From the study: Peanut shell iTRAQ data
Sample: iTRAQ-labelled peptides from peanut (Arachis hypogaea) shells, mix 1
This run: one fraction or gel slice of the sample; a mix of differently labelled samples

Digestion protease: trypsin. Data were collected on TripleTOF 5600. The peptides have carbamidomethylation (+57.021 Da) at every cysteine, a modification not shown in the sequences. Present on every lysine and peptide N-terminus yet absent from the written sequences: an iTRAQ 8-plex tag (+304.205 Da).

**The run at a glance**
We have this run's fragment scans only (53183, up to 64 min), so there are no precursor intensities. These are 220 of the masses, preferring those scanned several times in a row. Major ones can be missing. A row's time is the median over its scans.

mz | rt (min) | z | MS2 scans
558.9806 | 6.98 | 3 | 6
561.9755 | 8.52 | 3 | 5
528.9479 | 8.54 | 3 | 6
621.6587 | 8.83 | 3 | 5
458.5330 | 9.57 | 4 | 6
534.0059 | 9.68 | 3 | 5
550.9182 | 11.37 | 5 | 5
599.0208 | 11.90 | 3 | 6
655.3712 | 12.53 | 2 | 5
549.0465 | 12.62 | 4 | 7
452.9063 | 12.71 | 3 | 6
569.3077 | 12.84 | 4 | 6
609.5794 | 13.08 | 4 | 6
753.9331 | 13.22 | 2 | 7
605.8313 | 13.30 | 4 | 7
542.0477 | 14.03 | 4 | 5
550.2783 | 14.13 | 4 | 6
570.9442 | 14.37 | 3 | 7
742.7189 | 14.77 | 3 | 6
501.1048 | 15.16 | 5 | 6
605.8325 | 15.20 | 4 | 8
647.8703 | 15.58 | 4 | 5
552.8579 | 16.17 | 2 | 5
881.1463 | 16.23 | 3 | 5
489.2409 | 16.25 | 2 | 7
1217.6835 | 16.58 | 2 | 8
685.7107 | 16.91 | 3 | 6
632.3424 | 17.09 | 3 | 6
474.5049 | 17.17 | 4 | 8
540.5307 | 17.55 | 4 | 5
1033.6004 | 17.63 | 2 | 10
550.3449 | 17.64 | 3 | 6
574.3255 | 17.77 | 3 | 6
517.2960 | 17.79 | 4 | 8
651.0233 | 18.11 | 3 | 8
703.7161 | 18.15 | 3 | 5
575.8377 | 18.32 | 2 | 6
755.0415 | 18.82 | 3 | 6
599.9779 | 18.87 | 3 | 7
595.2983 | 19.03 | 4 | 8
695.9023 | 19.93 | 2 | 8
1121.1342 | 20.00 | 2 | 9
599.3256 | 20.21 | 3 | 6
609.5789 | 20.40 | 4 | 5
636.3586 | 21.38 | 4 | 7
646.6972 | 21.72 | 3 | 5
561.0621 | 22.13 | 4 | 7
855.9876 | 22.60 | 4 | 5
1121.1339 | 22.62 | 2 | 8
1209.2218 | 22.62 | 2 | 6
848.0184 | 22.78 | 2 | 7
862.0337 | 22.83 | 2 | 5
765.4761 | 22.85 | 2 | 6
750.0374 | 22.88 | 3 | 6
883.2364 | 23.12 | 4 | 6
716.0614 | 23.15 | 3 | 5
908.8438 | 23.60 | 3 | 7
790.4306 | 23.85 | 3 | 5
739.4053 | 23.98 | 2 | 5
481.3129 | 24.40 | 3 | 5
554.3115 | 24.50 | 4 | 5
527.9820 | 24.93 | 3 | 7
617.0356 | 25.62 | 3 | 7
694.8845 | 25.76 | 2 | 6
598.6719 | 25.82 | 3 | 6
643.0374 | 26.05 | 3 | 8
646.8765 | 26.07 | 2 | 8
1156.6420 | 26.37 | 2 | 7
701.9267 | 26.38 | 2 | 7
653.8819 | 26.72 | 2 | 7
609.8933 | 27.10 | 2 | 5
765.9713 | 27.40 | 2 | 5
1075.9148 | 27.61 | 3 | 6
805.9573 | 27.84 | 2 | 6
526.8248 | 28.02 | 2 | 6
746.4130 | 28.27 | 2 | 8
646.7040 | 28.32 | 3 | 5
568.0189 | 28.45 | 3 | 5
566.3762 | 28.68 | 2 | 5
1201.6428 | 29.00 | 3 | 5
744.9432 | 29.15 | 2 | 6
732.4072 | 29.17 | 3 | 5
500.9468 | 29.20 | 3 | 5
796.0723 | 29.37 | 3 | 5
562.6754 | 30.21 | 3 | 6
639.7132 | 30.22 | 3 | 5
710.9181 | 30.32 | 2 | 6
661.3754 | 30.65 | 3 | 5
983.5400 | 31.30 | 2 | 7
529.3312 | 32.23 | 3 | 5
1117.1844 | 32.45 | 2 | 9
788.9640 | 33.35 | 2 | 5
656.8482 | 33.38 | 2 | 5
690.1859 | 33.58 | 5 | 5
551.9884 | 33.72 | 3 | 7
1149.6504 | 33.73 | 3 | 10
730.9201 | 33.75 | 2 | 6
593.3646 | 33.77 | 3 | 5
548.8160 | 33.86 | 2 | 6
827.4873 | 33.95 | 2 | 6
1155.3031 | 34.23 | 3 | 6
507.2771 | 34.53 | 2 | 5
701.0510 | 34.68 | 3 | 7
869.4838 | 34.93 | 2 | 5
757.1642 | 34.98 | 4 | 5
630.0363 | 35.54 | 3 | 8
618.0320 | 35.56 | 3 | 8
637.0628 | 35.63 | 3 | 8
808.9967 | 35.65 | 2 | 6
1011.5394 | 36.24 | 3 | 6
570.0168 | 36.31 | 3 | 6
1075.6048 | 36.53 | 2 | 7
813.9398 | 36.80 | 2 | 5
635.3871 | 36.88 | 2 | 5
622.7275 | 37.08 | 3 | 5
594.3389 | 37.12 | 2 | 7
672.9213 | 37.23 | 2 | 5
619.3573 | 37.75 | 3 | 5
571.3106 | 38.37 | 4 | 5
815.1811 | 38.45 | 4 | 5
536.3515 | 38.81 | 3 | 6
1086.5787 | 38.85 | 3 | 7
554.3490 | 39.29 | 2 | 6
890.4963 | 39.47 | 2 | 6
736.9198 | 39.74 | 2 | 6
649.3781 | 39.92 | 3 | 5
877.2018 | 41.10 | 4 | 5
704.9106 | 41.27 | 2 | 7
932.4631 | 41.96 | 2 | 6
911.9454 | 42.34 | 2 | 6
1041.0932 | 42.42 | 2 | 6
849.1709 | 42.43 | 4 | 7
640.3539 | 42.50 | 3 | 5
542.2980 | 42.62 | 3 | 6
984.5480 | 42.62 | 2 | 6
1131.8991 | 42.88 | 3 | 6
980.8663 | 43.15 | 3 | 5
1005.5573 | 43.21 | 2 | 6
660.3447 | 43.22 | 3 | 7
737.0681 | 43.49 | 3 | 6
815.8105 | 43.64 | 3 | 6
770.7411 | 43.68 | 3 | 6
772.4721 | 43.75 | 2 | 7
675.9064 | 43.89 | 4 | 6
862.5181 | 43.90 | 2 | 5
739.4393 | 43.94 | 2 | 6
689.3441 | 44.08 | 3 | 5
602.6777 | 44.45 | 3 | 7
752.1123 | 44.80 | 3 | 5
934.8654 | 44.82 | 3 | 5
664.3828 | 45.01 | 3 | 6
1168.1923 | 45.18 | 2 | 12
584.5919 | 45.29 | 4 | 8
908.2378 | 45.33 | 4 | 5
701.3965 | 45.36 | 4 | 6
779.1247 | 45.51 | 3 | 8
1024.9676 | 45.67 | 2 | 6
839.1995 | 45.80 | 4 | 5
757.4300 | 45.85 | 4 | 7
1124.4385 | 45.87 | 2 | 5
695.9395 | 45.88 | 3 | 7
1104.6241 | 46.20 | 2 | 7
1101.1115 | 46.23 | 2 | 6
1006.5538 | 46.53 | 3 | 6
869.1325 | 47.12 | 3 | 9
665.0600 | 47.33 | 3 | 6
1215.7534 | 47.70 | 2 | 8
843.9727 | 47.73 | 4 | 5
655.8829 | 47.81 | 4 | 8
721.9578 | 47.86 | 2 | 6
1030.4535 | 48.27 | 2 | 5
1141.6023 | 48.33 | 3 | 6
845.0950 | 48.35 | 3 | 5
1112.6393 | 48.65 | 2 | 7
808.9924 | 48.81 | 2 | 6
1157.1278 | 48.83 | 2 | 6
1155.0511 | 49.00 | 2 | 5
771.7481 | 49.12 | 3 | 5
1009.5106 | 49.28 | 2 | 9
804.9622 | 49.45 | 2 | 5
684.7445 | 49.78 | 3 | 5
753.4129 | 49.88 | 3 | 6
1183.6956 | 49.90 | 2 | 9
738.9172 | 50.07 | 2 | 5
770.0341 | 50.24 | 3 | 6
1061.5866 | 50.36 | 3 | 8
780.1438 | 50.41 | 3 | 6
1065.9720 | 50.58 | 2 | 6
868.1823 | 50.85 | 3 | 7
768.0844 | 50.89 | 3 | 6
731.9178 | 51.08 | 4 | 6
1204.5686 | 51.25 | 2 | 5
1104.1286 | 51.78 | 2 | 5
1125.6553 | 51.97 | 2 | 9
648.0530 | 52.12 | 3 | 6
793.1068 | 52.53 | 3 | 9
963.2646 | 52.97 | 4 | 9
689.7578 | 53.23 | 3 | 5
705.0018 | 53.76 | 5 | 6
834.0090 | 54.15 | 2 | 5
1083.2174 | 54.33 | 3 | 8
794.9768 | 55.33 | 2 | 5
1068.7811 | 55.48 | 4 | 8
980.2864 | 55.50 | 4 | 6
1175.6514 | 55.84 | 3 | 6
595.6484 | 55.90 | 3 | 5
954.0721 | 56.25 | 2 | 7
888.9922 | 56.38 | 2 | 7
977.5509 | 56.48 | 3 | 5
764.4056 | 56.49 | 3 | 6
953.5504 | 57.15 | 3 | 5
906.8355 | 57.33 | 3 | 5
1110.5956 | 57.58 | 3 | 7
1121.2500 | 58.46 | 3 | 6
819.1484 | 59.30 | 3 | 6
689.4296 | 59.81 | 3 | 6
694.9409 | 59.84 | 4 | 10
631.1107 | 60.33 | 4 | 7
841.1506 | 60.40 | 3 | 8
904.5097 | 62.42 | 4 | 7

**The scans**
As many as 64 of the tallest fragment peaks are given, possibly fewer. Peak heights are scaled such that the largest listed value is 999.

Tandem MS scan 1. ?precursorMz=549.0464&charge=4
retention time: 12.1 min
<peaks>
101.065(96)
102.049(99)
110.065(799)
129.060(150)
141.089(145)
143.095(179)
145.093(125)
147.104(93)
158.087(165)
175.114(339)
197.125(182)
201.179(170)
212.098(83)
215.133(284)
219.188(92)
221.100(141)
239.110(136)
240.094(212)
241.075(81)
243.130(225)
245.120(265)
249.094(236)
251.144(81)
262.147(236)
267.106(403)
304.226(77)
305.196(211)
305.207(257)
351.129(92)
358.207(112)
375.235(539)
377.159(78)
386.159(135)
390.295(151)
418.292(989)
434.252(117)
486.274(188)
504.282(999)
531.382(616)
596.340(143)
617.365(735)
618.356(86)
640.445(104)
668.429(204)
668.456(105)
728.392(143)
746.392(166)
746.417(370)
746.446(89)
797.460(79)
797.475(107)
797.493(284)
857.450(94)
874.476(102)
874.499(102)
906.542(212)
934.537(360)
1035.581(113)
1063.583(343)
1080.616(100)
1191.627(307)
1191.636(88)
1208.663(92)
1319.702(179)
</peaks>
Likeliest peptide: ILHEHEQQQEIELSR, probability 99%
Source protein: Eukaryotic translation initiation factor 3 subunit A (Ahy_B06g081995, A0A444YMJ1)
Labelled peaks: 262.147 y2, 375.235 y3, 504.282 y4, 617.365 y5, 746.392 y6, 874.476 y7, 418.292 b1, 531.382 b2, 668.429 b3, 797.475 b4, 934.537 b5, 1063.583 b6, 1191.636 b7, 1319.702 b8, 245.120 y2-NH3, 358.207 y3-NH3, 486.274 y4-H2O, 728.392 y6-H2O, 857.450 y7-NH3, 390.295 a1, 640.445 a3, 906.542 a5, 1035.581 a6, 267.106 HE internal

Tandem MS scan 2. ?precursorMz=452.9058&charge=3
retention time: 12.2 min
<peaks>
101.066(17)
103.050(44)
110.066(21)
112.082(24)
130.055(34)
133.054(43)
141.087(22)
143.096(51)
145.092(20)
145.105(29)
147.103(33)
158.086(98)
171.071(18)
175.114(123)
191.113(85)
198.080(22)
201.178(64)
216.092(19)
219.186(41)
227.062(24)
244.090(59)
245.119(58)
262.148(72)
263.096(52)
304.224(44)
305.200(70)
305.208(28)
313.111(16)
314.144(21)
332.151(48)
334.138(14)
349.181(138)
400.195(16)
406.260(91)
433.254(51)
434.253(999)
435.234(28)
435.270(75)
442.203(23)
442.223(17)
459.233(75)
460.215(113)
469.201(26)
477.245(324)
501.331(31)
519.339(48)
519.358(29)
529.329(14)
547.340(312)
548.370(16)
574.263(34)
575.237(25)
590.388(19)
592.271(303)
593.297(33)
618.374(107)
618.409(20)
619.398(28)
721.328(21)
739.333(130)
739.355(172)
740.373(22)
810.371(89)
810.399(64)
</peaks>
Likeliest peptide: EIAFDQSSR, probability 99%
Source protein: RuBisCO large subunit-binding protein subunit alpha (Ahy_A03g016918, A0A445E4X3)
Labelled peaks: 262.148 y2, 349.181 y3, 477.245 y4, 592.271 y5, 739.333 y6, 810.371 y7, 434.253 b1, 547.340 b2, 618.374 b3, 332.151 y3-NH3, 459.233 y4-H2O, 460.215 y4-NH3, 574.263 y5-H2O, 575.237 y5-NH3, 721.328 y6-H2O, 529.329 b2-H2O, 406.260 a1, 519.339 a2, 590.388 a3, 244.090 DQ internal, 334.138 AFD internal

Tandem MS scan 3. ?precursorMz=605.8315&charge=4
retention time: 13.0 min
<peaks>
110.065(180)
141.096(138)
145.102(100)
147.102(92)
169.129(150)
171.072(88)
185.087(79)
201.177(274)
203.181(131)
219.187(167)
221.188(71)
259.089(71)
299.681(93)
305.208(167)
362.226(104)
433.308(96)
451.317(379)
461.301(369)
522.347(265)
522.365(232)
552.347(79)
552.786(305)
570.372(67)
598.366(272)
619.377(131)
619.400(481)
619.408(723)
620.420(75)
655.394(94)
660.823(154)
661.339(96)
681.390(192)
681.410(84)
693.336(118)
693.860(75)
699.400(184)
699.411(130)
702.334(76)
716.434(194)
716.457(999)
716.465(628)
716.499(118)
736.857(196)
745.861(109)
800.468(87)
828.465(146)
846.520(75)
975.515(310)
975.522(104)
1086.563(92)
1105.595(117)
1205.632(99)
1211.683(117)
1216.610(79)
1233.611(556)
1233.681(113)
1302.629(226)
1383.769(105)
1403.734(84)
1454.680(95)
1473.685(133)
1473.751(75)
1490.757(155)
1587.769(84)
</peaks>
Likeliest peptide: GVHTFEEESTSPVPPAK, probability 99%
Source protein: Bet v I/Major latex protein domain-containing protein (Ahy_B04g070188, A0A444ZFF7)
Labelled peaks: 451.317 y1, 522.347 y2, 619.408 y3, 716.457 y4, 461.301 b2, 598.366 b3, 299.681 b3(2+), 699.411 b4, 975.522 b6, 552.786 b7(2+), 1233.611 b8, 660.823 b9(2+), 681.390 b4-H2O, 828.465 b5-H2O, 1086.563 b7-H2O, 1302.629 b9-H2O, 702.334 b10-H2O(2+), 745.861 b11-H2O(2+), 1587.769 b12-H2O, 433.308 a2, 570.372 a3

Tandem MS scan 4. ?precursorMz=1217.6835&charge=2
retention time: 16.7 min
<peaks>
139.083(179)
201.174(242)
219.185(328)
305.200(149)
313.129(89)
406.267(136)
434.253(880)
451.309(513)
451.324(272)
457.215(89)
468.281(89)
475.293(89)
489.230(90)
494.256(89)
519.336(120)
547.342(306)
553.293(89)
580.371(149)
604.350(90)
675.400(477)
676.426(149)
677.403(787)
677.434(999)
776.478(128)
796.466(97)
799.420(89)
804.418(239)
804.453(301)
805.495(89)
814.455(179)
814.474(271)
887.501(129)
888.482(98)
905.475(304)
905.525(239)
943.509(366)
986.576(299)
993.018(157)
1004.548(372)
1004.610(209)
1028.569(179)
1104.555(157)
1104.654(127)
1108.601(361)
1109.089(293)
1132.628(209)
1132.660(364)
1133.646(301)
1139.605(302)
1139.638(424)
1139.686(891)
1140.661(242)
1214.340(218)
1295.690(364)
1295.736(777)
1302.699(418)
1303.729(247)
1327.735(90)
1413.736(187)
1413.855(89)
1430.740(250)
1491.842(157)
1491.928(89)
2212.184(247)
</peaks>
Likeliest peptide: ELQETVQYPVEHPEK, probability 99%
Source protein: Cell division cycle protein 48 (Ahy_A06g028577, A0A445CRD7)
Labelled peaks: 451.324 y1, 580.371 y2, 677.403 y3, 814.474 y4, 943.509 y5, 1139.638 y7, 1302.699 y8, 1430.740 y9, 434.253 b1, 547.342 b2, 675.400 b3, 804.453 b4, 905.475 b5, 1004.548 b6, 1132.628 b7, 1295.690 b8, 796.466 y4-H2O, 1413.736 y9-NH3, 406.267 a1, 519.336 a2

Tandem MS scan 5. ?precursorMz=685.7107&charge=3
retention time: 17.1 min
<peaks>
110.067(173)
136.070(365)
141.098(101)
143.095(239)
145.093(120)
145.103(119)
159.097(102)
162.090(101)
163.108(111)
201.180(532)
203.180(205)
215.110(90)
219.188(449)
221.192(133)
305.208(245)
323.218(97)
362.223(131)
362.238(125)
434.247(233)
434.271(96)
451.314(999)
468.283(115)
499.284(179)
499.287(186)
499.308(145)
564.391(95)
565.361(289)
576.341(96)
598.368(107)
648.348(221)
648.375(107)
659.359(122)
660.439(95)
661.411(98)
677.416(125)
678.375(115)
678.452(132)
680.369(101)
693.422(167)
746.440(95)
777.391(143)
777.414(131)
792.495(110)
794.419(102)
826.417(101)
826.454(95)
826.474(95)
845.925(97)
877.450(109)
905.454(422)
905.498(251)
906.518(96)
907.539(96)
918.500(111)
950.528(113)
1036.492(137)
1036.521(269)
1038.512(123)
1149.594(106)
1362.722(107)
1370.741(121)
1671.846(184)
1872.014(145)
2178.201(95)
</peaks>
Likeliest peptide: EVDEQMINVQNK, probability 50%; else EVDEQMLNVQNK, probability 50%
Source protein: Tubulin beta chain (Ahy_B06g079820, A0A444YG88)
Labelled peaks for the leading candidate: 451.314 y1, 565.361 y2, 693.422 y3, 792.495 y4, 906.518 y5, 434.247 b1, 648.348 b3, 777.391 b4, 905.454 b5, 1036.492 b6, 1149.594 b7

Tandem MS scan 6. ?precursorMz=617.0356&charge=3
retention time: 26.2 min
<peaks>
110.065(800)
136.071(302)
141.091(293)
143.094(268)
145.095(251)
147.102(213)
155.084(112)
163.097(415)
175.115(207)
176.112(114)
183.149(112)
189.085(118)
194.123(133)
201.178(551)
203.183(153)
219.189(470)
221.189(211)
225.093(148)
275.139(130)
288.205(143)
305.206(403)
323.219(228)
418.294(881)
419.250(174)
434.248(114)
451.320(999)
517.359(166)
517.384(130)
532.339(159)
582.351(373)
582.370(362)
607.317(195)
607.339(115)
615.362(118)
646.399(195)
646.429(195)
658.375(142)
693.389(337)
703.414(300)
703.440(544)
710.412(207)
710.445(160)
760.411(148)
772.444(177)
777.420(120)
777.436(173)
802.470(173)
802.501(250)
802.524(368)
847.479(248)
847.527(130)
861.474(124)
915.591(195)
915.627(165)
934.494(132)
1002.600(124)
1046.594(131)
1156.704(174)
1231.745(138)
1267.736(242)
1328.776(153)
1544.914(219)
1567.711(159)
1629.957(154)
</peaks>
Likeliest peptide: IVEGVLSHQMK, probability 99%
Source protein: ERBB-3 BINDING PROTEIN 1 (Ahy_B04g071034, A0A444ZJQ9)
Labelled peaks: 451.320 y1, 582.351 y2, 710.412 y3, 847.479 y4, 934.494 y5, 418.294 b1, 517.359 b2, 646.399 b3, 703.440 b4, 802.501 b5, 915.591 b6, 1002.600 b7, 1267.736 b9, 693.389 y3-NH3

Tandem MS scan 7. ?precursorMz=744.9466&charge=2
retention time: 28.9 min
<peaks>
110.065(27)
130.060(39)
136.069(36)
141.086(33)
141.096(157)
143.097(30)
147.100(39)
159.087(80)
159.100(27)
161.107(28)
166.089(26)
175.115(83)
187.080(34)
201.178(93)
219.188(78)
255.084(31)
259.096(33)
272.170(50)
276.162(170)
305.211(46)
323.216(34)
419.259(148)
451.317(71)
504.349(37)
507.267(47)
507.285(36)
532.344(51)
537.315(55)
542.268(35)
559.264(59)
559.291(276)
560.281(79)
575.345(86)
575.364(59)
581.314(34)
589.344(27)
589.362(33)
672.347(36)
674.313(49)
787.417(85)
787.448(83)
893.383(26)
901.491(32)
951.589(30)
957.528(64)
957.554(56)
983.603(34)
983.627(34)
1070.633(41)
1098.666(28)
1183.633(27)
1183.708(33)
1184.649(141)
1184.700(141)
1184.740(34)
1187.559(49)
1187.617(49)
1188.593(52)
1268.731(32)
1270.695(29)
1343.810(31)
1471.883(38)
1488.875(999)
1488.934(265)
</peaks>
Likeliest peptide: NIGLPDSLLSR, probability 90%
Source protein: DNA replication licensing factor MCM3 (Ahy_A03g010419, A0A445DM54)
Labelled peaks: 575.345 y5, 787.417 y7, 957.528 y9, 1070.633 y10, 419.259 b1, 532.344 b2, 589.362 b3, 504.349 a2, 1488.875 parent, 305.211 tag ion

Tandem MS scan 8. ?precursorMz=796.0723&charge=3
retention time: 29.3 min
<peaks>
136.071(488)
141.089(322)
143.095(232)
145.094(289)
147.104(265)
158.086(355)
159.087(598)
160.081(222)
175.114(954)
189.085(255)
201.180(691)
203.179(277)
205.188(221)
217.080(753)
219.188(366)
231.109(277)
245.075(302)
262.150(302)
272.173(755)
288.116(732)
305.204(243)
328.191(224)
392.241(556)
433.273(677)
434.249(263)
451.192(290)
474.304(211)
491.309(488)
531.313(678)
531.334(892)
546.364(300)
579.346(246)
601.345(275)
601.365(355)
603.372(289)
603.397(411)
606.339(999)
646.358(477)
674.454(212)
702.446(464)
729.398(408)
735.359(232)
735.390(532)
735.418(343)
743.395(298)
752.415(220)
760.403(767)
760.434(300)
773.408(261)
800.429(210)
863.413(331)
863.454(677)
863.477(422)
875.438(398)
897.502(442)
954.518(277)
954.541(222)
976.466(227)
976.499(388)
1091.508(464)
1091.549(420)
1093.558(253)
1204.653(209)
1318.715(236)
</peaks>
Likeliest peptide: SVDEQFTALDTN[Deamidated]NDGVLSR, probability 90%; else SVDEQFTALDTNN[Deamidated]DGVLSR, probability 10%
Source protein: EF-hand domain-containing protein (Ahy_A01g003983, A0A445EUE7)
Labelled peaks for the leading candidate: 262.150 y2, 474.304 y4, 531.334 y5, 646.358 y6, 760.403 y7, 875.438 y8, 976.466 y9, 1091.508 y10, 392.241 b1, 491.309 b2, 606.339 b3, 735.390 b4, 863.454 b5, 1093.558 b7-H2O

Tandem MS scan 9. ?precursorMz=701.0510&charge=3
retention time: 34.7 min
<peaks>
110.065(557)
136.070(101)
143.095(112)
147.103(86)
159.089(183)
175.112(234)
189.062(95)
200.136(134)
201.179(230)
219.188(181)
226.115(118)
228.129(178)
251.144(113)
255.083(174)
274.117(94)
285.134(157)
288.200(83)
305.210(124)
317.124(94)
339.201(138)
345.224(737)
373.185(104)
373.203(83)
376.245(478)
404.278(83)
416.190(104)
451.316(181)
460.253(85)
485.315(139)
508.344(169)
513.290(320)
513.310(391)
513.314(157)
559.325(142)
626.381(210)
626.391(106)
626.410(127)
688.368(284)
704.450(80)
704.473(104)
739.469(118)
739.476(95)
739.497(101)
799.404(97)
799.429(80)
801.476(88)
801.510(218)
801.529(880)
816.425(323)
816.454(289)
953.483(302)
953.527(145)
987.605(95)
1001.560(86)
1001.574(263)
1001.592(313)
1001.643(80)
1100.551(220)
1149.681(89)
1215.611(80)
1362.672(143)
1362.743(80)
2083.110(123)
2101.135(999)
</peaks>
Likeliest peptide: AHLLFDFHQEVDGLR, probability 99%
Source protein: Adenylosuccinate synthetase, chloroplastic (PURA, A0A444ZJY2)
Labelled peaks: 288.200 y2, 345.224 y3, 460.253 y4, 559.325 y5, 688.368 y6, 816.425 y7, 953.483 y8, 1100.551 y9, 376.245 b1, 513.310 b2, 626.391 b3, 739.476 b4, 1001.574 b6, 799.404 y7-NH3, 485.315 a2

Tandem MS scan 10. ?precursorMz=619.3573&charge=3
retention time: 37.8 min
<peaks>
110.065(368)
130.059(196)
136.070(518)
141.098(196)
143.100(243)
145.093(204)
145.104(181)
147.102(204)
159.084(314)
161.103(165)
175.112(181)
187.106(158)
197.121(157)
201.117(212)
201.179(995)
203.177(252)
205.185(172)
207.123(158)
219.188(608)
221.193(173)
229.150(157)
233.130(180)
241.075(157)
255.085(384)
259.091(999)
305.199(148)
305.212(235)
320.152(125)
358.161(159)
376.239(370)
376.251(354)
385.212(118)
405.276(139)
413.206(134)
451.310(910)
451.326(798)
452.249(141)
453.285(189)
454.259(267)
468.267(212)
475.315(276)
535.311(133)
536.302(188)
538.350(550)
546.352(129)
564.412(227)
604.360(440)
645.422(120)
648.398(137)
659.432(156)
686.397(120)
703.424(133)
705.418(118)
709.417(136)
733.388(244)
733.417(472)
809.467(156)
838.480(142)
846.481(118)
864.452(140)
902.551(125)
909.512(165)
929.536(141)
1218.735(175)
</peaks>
Likeliest peptide: AVEELTEELSK, probability 99%
Source protein: Microtubule-associated protein (Ahy_A03g010796, A0A445DNH7)
Labelled peaks: 451.326 y1, 538.350 y2, 909.512 y5, 376.251 b1, 475.315 b2, 604.360 b3, 733.417 b4, 846.481 b5, 929.536 b6-H2O, 305.212 tag ion

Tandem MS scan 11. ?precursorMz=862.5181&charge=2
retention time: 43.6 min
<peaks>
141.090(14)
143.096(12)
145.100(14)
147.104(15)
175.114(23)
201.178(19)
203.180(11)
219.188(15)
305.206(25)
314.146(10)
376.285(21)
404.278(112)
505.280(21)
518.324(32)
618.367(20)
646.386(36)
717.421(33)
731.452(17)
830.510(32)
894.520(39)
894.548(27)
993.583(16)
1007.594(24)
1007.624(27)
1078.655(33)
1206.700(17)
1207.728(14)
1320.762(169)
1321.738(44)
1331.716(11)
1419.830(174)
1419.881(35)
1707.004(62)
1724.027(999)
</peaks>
Likeliest peptide: VNQAIYLLTTGAR, probability 99%
Source protein: Small ribosomal subunit protein uS7 domain-containing protein (Ahy_A02g004975, A0A445E5B5)
Labelled peaks: 505.280 y5, 618.367 y6, 731.452 y7, 894.520 y8, 1007.594 y9, 1078.655 y10, 1206.700 y11, 404.278 b1, 518.324 b2, 646.386 b3, 717.421 b4, 830.510 b5, 993.583 b6, 1320.762 b9, 376.285 a1, 314.146 NQA internal

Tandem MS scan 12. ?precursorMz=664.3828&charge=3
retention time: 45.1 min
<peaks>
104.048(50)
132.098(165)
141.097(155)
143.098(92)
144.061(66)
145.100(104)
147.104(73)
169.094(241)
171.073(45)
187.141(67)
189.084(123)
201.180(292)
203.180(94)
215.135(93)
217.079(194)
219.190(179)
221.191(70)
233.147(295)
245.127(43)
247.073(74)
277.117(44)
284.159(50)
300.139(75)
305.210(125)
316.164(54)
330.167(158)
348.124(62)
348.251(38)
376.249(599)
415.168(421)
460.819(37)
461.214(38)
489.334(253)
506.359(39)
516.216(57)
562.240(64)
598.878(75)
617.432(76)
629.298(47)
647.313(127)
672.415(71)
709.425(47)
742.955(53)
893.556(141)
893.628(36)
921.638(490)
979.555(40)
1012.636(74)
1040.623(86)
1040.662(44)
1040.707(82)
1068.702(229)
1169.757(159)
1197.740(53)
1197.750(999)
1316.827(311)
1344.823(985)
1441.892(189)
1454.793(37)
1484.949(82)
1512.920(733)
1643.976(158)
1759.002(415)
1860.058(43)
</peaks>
Likeliest peptide: AIKFEFPAMDTL, probability 99%
Source protein: Ribulose bisphosphate carboxylase large chain (rbcL, A0A191UJ50)
Labelled peaks: 233.147 y2, 647.313 y6, 376.249 b1, 489.334 b2, 921.638 b3, 1068.702 b4, 1197.750 b5, 1344.823 b6, 1441.892 b7, 1512.920 b8, 1643.976 b9, 1759.002 b10, 1860.058 b11, 215.135 y2-H2O, 330.167 y3-H2O, 461.214 y4-H2O, 629.298 y6-H2O, 348.251 a1, 893.628 a3, 1040.707 a4, 1169.757 a5, 1316.827 a6, 277.117 FE internal, 300.139 PAM internal, 348.124 MDT internal, 415.168 PAMD internal, 516.216 PAMDT internal, 709.425 KFE internal

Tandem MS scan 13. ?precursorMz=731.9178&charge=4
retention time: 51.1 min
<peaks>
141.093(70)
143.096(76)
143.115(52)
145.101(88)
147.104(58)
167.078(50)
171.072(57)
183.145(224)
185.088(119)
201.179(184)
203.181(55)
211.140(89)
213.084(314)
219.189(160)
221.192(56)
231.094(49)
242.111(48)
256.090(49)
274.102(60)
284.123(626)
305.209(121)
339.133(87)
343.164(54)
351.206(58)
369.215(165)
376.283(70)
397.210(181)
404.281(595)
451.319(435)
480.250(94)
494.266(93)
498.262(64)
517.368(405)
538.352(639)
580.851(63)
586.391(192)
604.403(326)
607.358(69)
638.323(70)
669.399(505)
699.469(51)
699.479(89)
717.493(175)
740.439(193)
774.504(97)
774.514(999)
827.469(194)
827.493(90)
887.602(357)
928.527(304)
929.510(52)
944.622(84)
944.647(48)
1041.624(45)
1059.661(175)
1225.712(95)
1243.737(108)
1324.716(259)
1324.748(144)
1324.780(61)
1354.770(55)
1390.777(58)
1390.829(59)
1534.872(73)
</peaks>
Likeliest peptide: VISLGIGDTTEPIPDAITSAMSK, probability 99%
Source protein: Aminotransferase class I/classII large domain-containing protein (Ahy_A02g005786, A0A445E7W0)
Labelled peaks: 451.319 y1, 538.352 y2, 669.399 y3, 740.439 y4, 827.469 y5, 928.527 y6, 1324.716 y10, 1534.872 y12, 404.281 b1, 517.368 b2, 604.403 b3, 717.493 b4, 774.504 b5, 887.602 b6, 944.622 b7, 1059.661 b8, 1390.777 b11, 586.391 b3-H2O, 699.469 b4-H2O, 1041.624 b8-H2O, 1243.737 b10-H2O, 376.283 a1, 343.164 GIGD internal, 397.210 IPDA internal, 494.266 PIPDA internal, 498.262 PDAIT internal

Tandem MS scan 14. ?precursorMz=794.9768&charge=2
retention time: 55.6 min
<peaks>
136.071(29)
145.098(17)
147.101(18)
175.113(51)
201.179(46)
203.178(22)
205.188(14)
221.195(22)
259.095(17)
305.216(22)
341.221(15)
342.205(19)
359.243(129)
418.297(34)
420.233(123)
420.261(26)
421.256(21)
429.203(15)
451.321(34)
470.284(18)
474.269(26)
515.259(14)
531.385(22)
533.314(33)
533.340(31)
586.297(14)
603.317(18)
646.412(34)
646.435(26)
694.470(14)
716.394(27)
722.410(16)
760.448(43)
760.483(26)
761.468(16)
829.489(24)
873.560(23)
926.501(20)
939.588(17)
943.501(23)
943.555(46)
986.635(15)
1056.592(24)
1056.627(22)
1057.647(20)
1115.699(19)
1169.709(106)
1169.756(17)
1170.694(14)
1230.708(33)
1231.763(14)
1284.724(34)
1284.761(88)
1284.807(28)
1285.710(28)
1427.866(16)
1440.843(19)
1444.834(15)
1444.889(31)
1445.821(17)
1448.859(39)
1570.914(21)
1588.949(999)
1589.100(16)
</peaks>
Likeliest peptide: DLINILEDAIR, probability 99%
Source protein: RuBisCO large subunit-binding protein subunit beta (Ahy_A07g036963, A0A445CHI2)
Labelled peaks: 359.243 y3, 474.269 y4, 603.317 y5, 716.394 y6, 829.489 y7, 1056.592 y9, 1169.709 y10, 420.233 b1, 533.314 b2, 646.412 b3, 760.448 b4, 986.635 b6, 1230.708 b8, 586.297 y5-NH3, 926.501 y8-NH3, 1284.724 b9-NH3, 341.221 LIN internal, 429.203 LEDA internal, 305.216 tag ion

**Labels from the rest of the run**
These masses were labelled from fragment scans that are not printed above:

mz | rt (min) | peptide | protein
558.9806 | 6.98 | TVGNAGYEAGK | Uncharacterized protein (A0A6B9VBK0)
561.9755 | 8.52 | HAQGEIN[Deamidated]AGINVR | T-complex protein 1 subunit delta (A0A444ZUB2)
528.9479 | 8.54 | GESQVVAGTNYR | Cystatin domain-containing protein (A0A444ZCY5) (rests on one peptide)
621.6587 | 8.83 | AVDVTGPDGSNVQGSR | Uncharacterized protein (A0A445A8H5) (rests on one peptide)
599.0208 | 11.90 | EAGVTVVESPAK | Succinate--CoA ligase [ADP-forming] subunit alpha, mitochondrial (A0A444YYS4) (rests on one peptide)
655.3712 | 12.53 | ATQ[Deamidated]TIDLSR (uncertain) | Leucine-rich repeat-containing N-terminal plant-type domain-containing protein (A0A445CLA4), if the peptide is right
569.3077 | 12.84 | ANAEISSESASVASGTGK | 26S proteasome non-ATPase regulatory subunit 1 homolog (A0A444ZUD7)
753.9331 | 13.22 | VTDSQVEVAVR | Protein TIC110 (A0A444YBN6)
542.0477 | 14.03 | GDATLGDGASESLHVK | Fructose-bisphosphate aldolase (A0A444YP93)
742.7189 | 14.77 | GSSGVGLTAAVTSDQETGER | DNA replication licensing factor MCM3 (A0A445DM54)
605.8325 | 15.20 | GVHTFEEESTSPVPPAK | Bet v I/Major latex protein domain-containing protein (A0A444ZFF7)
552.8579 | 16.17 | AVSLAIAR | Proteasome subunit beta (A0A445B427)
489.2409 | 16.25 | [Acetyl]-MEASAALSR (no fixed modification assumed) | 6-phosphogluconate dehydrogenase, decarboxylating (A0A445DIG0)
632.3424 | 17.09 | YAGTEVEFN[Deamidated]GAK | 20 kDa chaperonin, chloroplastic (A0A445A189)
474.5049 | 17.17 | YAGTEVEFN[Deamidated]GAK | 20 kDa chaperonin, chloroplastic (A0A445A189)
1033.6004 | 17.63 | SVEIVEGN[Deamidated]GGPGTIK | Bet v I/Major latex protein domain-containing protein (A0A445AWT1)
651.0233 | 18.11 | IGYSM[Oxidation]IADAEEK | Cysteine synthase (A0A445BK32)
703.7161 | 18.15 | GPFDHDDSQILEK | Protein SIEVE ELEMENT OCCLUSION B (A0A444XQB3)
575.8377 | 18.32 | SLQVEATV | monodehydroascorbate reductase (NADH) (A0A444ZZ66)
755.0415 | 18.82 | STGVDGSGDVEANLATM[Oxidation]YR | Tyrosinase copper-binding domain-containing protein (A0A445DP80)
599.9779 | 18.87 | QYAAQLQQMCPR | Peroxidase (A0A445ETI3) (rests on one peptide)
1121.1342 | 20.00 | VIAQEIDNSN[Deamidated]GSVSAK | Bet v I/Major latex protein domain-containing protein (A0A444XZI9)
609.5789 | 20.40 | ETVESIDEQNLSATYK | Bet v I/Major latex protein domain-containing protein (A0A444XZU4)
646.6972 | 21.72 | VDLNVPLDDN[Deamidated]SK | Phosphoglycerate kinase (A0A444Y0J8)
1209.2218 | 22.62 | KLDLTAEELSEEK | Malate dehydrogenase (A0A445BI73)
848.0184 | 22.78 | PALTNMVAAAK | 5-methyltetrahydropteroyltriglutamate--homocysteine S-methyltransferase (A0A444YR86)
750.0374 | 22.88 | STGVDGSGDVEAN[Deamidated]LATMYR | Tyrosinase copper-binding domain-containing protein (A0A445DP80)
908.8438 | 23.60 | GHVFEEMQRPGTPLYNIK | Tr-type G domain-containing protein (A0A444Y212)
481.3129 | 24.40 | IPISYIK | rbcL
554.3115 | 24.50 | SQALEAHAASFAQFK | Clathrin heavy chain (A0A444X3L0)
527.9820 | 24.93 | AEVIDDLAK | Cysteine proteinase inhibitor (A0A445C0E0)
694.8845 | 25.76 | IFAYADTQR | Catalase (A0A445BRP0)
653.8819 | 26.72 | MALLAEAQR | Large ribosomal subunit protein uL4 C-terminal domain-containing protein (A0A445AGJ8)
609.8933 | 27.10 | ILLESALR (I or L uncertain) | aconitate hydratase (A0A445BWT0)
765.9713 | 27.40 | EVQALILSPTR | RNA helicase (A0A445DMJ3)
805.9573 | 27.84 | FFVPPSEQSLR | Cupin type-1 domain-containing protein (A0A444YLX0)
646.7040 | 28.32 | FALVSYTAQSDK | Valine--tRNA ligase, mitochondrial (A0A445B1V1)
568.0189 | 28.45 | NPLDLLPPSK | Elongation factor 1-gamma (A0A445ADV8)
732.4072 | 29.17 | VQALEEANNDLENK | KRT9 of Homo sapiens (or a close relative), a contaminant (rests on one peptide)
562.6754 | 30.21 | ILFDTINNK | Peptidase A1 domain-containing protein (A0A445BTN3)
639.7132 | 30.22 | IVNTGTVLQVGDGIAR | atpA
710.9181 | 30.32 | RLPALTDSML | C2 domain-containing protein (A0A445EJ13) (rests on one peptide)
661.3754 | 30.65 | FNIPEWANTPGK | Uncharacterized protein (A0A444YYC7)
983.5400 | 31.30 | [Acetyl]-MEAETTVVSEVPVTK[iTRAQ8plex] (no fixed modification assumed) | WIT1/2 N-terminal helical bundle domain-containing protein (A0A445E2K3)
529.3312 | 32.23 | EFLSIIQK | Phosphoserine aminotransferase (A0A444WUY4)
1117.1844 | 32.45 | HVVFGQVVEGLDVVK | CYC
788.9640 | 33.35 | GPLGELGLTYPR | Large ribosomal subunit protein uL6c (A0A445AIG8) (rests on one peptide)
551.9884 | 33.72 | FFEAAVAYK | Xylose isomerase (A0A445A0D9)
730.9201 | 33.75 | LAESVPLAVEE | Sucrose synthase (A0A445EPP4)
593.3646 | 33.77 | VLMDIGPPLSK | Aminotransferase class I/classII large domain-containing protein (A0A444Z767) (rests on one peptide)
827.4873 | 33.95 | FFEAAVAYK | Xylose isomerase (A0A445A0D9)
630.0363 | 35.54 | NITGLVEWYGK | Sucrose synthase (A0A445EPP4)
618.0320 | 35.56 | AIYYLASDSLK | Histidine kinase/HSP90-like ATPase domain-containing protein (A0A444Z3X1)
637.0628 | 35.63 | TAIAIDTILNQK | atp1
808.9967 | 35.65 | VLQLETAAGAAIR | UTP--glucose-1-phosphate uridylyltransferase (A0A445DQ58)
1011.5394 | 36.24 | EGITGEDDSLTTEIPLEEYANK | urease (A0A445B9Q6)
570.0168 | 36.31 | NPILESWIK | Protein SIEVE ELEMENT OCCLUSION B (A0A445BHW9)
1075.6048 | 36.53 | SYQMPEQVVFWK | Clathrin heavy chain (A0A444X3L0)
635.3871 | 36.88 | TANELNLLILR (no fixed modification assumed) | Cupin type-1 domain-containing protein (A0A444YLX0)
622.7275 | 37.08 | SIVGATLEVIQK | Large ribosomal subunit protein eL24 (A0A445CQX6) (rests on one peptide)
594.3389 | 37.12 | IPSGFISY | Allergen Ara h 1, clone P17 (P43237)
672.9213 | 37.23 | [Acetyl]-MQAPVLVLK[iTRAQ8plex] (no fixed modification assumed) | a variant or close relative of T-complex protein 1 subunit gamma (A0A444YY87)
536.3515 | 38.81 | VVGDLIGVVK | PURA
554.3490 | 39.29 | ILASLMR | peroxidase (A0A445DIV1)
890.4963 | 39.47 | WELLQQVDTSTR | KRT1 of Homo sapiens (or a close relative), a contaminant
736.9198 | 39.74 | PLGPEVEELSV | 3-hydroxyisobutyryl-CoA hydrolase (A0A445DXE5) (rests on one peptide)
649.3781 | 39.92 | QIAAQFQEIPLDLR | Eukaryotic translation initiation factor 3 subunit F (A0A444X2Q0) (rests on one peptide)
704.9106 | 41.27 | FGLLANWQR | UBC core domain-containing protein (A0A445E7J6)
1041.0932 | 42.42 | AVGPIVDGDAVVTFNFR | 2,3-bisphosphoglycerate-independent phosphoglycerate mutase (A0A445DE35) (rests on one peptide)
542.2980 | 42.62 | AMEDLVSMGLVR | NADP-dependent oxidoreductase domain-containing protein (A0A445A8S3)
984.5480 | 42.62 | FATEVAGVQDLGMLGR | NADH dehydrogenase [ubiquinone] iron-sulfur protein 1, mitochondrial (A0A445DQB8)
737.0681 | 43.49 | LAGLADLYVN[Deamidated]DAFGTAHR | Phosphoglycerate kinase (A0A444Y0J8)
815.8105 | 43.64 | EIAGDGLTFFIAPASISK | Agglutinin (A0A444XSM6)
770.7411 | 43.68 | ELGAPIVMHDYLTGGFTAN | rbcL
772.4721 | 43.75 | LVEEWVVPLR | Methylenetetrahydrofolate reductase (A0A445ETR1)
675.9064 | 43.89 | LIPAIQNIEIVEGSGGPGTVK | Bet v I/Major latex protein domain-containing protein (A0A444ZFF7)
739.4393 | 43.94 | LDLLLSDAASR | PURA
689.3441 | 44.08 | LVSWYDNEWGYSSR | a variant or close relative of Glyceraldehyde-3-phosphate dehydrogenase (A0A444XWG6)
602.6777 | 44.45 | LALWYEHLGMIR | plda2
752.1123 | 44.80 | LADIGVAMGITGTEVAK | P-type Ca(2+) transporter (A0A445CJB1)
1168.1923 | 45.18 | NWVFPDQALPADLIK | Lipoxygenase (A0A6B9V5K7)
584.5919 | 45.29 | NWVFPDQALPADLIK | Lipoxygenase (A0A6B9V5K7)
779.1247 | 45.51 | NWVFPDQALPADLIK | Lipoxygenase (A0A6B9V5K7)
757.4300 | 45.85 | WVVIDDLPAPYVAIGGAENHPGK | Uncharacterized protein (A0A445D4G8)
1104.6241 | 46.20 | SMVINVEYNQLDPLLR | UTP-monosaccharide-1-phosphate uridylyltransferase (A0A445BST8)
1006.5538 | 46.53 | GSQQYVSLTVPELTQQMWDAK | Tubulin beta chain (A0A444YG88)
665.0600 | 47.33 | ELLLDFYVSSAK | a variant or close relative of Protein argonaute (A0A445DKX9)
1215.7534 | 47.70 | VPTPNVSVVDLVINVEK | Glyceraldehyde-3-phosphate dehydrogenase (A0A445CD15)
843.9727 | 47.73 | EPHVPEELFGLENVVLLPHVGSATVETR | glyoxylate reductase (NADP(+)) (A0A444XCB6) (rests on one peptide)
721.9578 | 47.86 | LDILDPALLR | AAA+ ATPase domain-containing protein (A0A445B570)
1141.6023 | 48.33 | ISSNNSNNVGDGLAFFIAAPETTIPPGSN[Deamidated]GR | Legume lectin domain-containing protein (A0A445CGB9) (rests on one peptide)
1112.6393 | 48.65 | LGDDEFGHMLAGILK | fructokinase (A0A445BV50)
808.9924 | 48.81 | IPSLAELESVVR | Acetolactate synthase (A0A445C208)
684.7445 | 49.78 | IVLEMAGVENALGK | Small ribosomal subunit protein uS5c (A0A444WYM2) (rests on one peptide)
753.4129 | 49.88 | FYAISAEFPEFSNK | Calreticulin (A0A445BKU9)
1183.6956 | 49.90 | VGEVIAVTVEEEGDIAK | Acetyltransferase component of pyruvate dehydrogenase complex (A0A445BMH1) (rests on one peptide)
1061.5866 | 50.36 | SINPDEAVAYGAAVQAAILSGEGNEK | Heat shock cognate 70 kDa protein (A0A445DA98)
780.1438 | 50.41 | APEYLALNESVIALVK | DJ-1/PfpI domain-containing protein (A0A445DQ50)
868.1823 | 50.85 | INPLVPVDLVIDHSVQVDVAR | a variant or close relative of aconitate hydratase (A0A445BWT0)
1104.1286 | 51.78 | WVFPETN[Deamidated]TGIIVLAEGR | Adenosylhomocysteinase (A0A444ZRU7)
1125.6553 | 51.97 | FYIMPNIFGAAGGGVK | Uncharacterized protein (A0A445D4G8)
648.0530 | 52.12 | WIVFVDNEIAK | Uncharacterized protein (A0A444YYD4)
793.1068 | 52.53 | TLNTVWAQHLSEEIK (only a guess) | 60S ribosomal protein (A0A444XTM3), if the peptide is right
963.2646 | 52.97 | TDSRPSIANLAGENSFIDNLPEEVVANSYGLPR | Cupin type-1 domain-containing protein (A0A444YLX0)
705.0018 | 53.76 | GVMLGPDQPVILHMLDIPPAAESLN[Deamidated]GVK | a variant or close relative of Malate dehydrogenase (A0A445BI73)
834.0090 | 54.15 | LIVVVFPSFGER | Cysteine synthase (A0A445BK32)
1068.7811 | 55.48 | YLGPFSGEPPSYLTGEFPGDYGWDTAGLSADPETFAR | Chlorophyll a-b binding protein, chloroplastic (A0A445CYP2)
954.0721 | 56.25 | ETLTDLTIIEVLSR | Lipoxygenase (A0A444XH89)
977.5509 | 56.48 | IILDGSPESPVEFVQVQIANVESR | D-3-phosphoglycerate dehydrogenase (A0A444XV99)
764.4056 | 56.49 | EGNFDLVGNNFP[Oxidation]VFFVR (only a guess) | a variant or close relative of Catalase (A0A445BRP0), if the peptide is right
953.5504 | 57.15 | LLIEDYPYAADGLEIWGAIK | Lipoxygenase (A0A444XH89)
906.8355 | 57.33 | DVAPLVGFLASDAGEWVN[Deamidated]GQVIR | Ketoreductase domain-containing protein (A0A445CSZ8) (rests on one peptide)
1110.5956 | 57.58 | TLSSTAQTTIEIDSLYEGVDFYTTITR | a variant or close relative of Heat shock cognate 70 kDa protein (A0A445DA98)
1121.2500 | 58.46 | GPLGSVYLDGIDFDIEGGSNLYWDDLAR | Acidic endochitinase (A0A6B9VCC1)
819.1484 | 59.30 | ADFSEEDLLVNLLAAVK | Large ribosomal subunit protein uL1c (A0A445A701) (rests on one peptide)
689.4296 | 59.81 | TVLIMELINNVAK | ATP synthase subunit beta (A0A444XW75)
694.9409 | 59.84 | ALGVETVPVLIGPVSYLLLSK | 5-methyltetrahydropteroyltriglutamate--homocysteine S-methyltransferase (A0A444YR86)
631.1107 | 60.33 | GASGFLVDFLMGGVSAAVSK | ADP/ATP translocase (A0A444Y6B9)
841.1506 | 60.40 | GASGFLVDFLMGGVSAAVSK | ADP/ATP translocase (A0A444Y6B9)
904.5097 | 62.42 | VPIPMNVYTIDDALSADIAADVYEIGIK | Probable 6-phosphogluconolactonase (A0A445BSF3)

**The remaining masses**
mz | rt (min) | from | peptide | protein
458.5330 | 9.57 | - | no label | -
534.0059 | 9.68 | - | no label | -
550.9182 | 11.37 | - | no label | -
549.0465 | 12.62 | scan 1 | ILHEHEQQQEIELSR | Eukaryotic translation initiation factor 3 subunit A (A0A444YMJ1)
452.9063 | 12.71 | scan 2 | EIAFDQSSR | RuBisCO large subunit-binding protein subunit alpha (A0A445E4X3)
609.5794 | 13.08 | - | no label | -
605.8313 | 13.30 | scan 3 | GVHTFEEESTSPVPPAK | Bet v I/Major latex protein domain-containing protein (A0A444ZFF7)
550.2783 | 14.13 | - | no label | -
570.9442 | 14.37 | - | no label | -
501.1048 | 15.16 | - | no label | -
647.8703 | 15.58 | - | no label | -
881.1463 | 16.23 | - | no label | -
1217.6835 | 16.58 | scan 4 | ELQETVQYPVEHPEK | Cell division cycle protein 48 (A0A445CRD7)
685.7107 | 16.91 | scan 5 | EVDEQMINVQNK (I or L uncertain) | Tubulin beta chain (A0A444YG88)
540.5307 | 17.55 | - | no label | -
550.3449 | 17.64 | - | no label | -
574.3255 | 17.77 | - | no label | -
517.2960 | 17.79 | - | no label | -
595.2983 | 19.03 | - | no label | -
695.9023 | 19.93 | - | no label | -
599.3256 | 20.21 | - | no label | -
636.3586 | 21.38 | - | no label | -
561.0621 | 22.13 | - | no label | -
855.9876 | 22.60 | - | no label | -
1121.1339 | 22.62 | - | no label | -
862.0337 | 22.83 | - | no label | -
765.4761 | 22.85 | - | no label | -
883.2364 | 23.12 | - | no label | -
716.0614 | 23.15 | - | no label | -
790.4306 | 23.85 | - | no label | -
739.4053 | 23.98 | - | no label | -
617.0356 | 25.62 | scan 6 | IVEGVLSHQMK | ERBB-3 BINDING PROTEIN 1 (A0A444ZJQ9)
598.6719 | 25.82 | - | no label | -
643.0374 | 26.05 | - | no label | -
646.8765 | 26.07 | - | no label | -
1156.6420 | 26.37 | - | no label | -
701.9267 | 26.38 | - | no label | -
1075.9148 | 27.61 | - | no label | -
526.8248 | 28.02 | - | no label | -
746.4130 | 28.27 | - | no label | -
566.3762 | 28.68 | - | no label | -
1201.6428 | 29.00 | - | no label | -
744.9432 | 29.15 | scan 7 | NIGLPDSLLSR | DNA replication licensing factor MCM3 (A0A445DM54)
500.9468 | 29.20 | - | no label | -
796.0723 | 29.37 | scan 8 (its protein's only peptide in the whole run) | SVDEQFTALDTN[Deamidated]NDGVLSR (site uncertain) | EF-hand domain-containing protein (A0A445EUE7) (rests on one peptide)
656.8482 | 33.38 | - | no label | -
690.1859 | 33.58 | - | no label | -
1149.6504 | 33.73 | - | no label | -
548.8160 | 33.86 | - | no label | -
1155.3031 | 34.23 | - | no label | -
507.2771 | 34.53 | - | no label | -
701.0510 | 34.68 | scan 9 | AHLLFDFHQEVDGLR | PURA
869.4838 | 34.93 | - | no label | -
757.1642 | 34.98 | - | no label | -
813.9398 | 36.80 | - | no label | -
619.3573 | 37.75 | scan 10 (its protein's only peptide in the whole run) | AVEELTEELSK | Microtubule-associated protein (A0A445DNH7) (rests on one peptide)
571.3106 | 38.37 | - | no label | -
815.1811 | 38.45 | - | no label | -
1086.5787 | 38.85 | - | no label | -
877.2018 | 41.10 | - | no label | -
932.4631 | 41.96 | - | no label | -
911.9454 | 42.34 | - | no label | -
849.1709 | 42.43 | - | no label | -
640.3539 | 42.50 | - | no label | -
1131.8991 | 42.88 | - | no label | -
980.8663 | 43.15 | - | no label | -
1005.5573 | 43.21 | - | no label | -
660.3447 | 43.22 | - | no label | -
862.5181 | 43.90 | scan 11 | VNQAIYLLTTGAR | Small ribosomal subunit protein uS7 domain-containing protein (A0A445E5B5)
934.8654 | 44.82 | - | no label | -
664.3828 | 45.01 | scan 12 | AIKFEFPAMDTL | rbcL
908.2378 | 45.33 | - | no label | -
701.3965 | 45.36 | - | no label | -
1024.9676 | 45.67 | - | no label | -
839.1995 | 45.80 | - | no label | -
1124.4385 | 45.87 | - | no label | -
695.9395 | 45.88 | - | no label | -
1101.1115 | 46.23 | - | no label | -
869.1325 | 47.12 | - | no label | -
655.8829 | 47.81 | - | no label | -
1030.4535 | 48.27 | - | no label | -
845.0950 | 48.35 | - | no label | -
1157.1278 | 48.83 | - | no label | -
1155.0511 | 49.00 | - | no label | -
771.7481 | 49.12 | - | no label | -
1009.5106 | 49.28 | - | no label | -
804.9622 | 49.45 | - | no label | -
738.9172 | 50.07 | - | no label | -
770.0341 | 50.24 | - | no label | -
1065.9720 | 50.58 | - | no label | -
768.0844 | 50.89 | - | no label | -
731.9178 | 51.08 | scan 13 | VISLGIGDTTEPIPDAITSAMSK | Aminotransferase class I/classII large domain-containing protein (A0A445E7W0)
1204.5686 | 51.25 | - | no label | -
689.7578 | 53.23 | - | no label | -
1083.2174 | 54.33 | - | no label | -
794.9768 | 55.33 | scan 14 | DLINILEDAIR | RuBisCO large subunit-binding protein subunit beta (A0A445CHI2)
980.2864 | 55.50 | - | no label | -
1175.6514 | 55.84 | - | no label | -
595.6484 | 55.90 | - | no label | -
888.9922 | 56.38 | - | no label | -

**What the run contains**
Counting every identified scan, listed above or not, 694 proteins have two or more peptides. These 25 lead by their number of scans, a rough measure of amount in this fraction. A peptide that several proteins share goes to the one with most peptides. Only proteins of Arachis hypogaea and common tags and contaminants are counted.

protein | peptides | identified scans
Alpha-methyl-mannoside-specific lectin (Q70DJ5) | 4 | 211
Bet v I/Major latex protein domain-containing protein (Ahy_B08g090263, A0A444XZU4) | 3 | 170
Peptidyl-prolyl cis-trans isomerase (CYC, G9HPX8) | 3 | 143
Lipoxygenase (DS421_19g647410, A0A6B9V5K7) | 18 | 139
Legume lectin domain-containing protein (Ahy_A09g041451, A0A445BCT0) | 7 | 111
Glyceraldehyde-3-phosphate dehydrogenase (Ahy_B08g088981, A0A444XWG6) | 9 | 99
Bet v I/Major latex protein domain-containing protein (Ahy_B04g070188, A0A444ZFF7) | 10 | 77
Heat shock cognate 70 kDa protein (Ahy_A04g017187, A0A445DA98) | 15 | 76
L-ascorbate peroxidase (Ahy_A03g016822, A0A445E4E5) | 3 | 73
Catalase (Ahy_A08g037744, A0A445BRP0) | 10 | 72
Cupin type-1 domain-containing protein (Ahy_B06g081740, A0A444YLX0) | 15 | 69
Lipoxygenase (Ahy_B09g095845, A0A444XH89) | 13 | 67
Malate dehydrogenase (Ahy_A09g043413, A0A445BI73) | 8 | 64
Tubulin beta chain (Ahy_B06g079820, A0A444YG88) | 10 | 59
5-methyltetrahydropteroyltriglutamate--homocysteine S-methyltransferase (Ahy_B06g084100, A0A444YR86) | 15 | 56
Superoxide dismutase [Cu-Zn] (Ahy_B06g081134, Q1HDS7) | 3 | 54
Phosphoglycerate kinase (Ahy_B08g090732, A0A444Y0J8) | 9 | 51
Translation elongation factor EF1B beta/delta subunit guanine nucleotide exchange domain-containing protein (Ahy_B09g095099, A0A444XCY9) | 4 | 51
Sucrose synthase (Ahy_A01g001757, A0A445EPP4) | 9 | 50
Heat shock 70 kDa protein, mitochondrial (Ahy_B10g100794, A0A444WXS0) | 6 | 49
Uncharacterized protein (Ahy_A07g037359, A0A445CIH8) | 10 | 48
Uncharacterized protein (Ahy_B05g074348, A0A444YYM3) | 6 | 48
Ribulose bisphosphate carboxylase large chain (rbcL, A0A191UJ50) | 7 | 43
Luminal-binding protein (Ahy_B03g064597, A0A444ZZW8) | 10 | 37
Cell division cycle protein 48 (Ahy_A06g028577, A0A445CRD7) | 10 | 36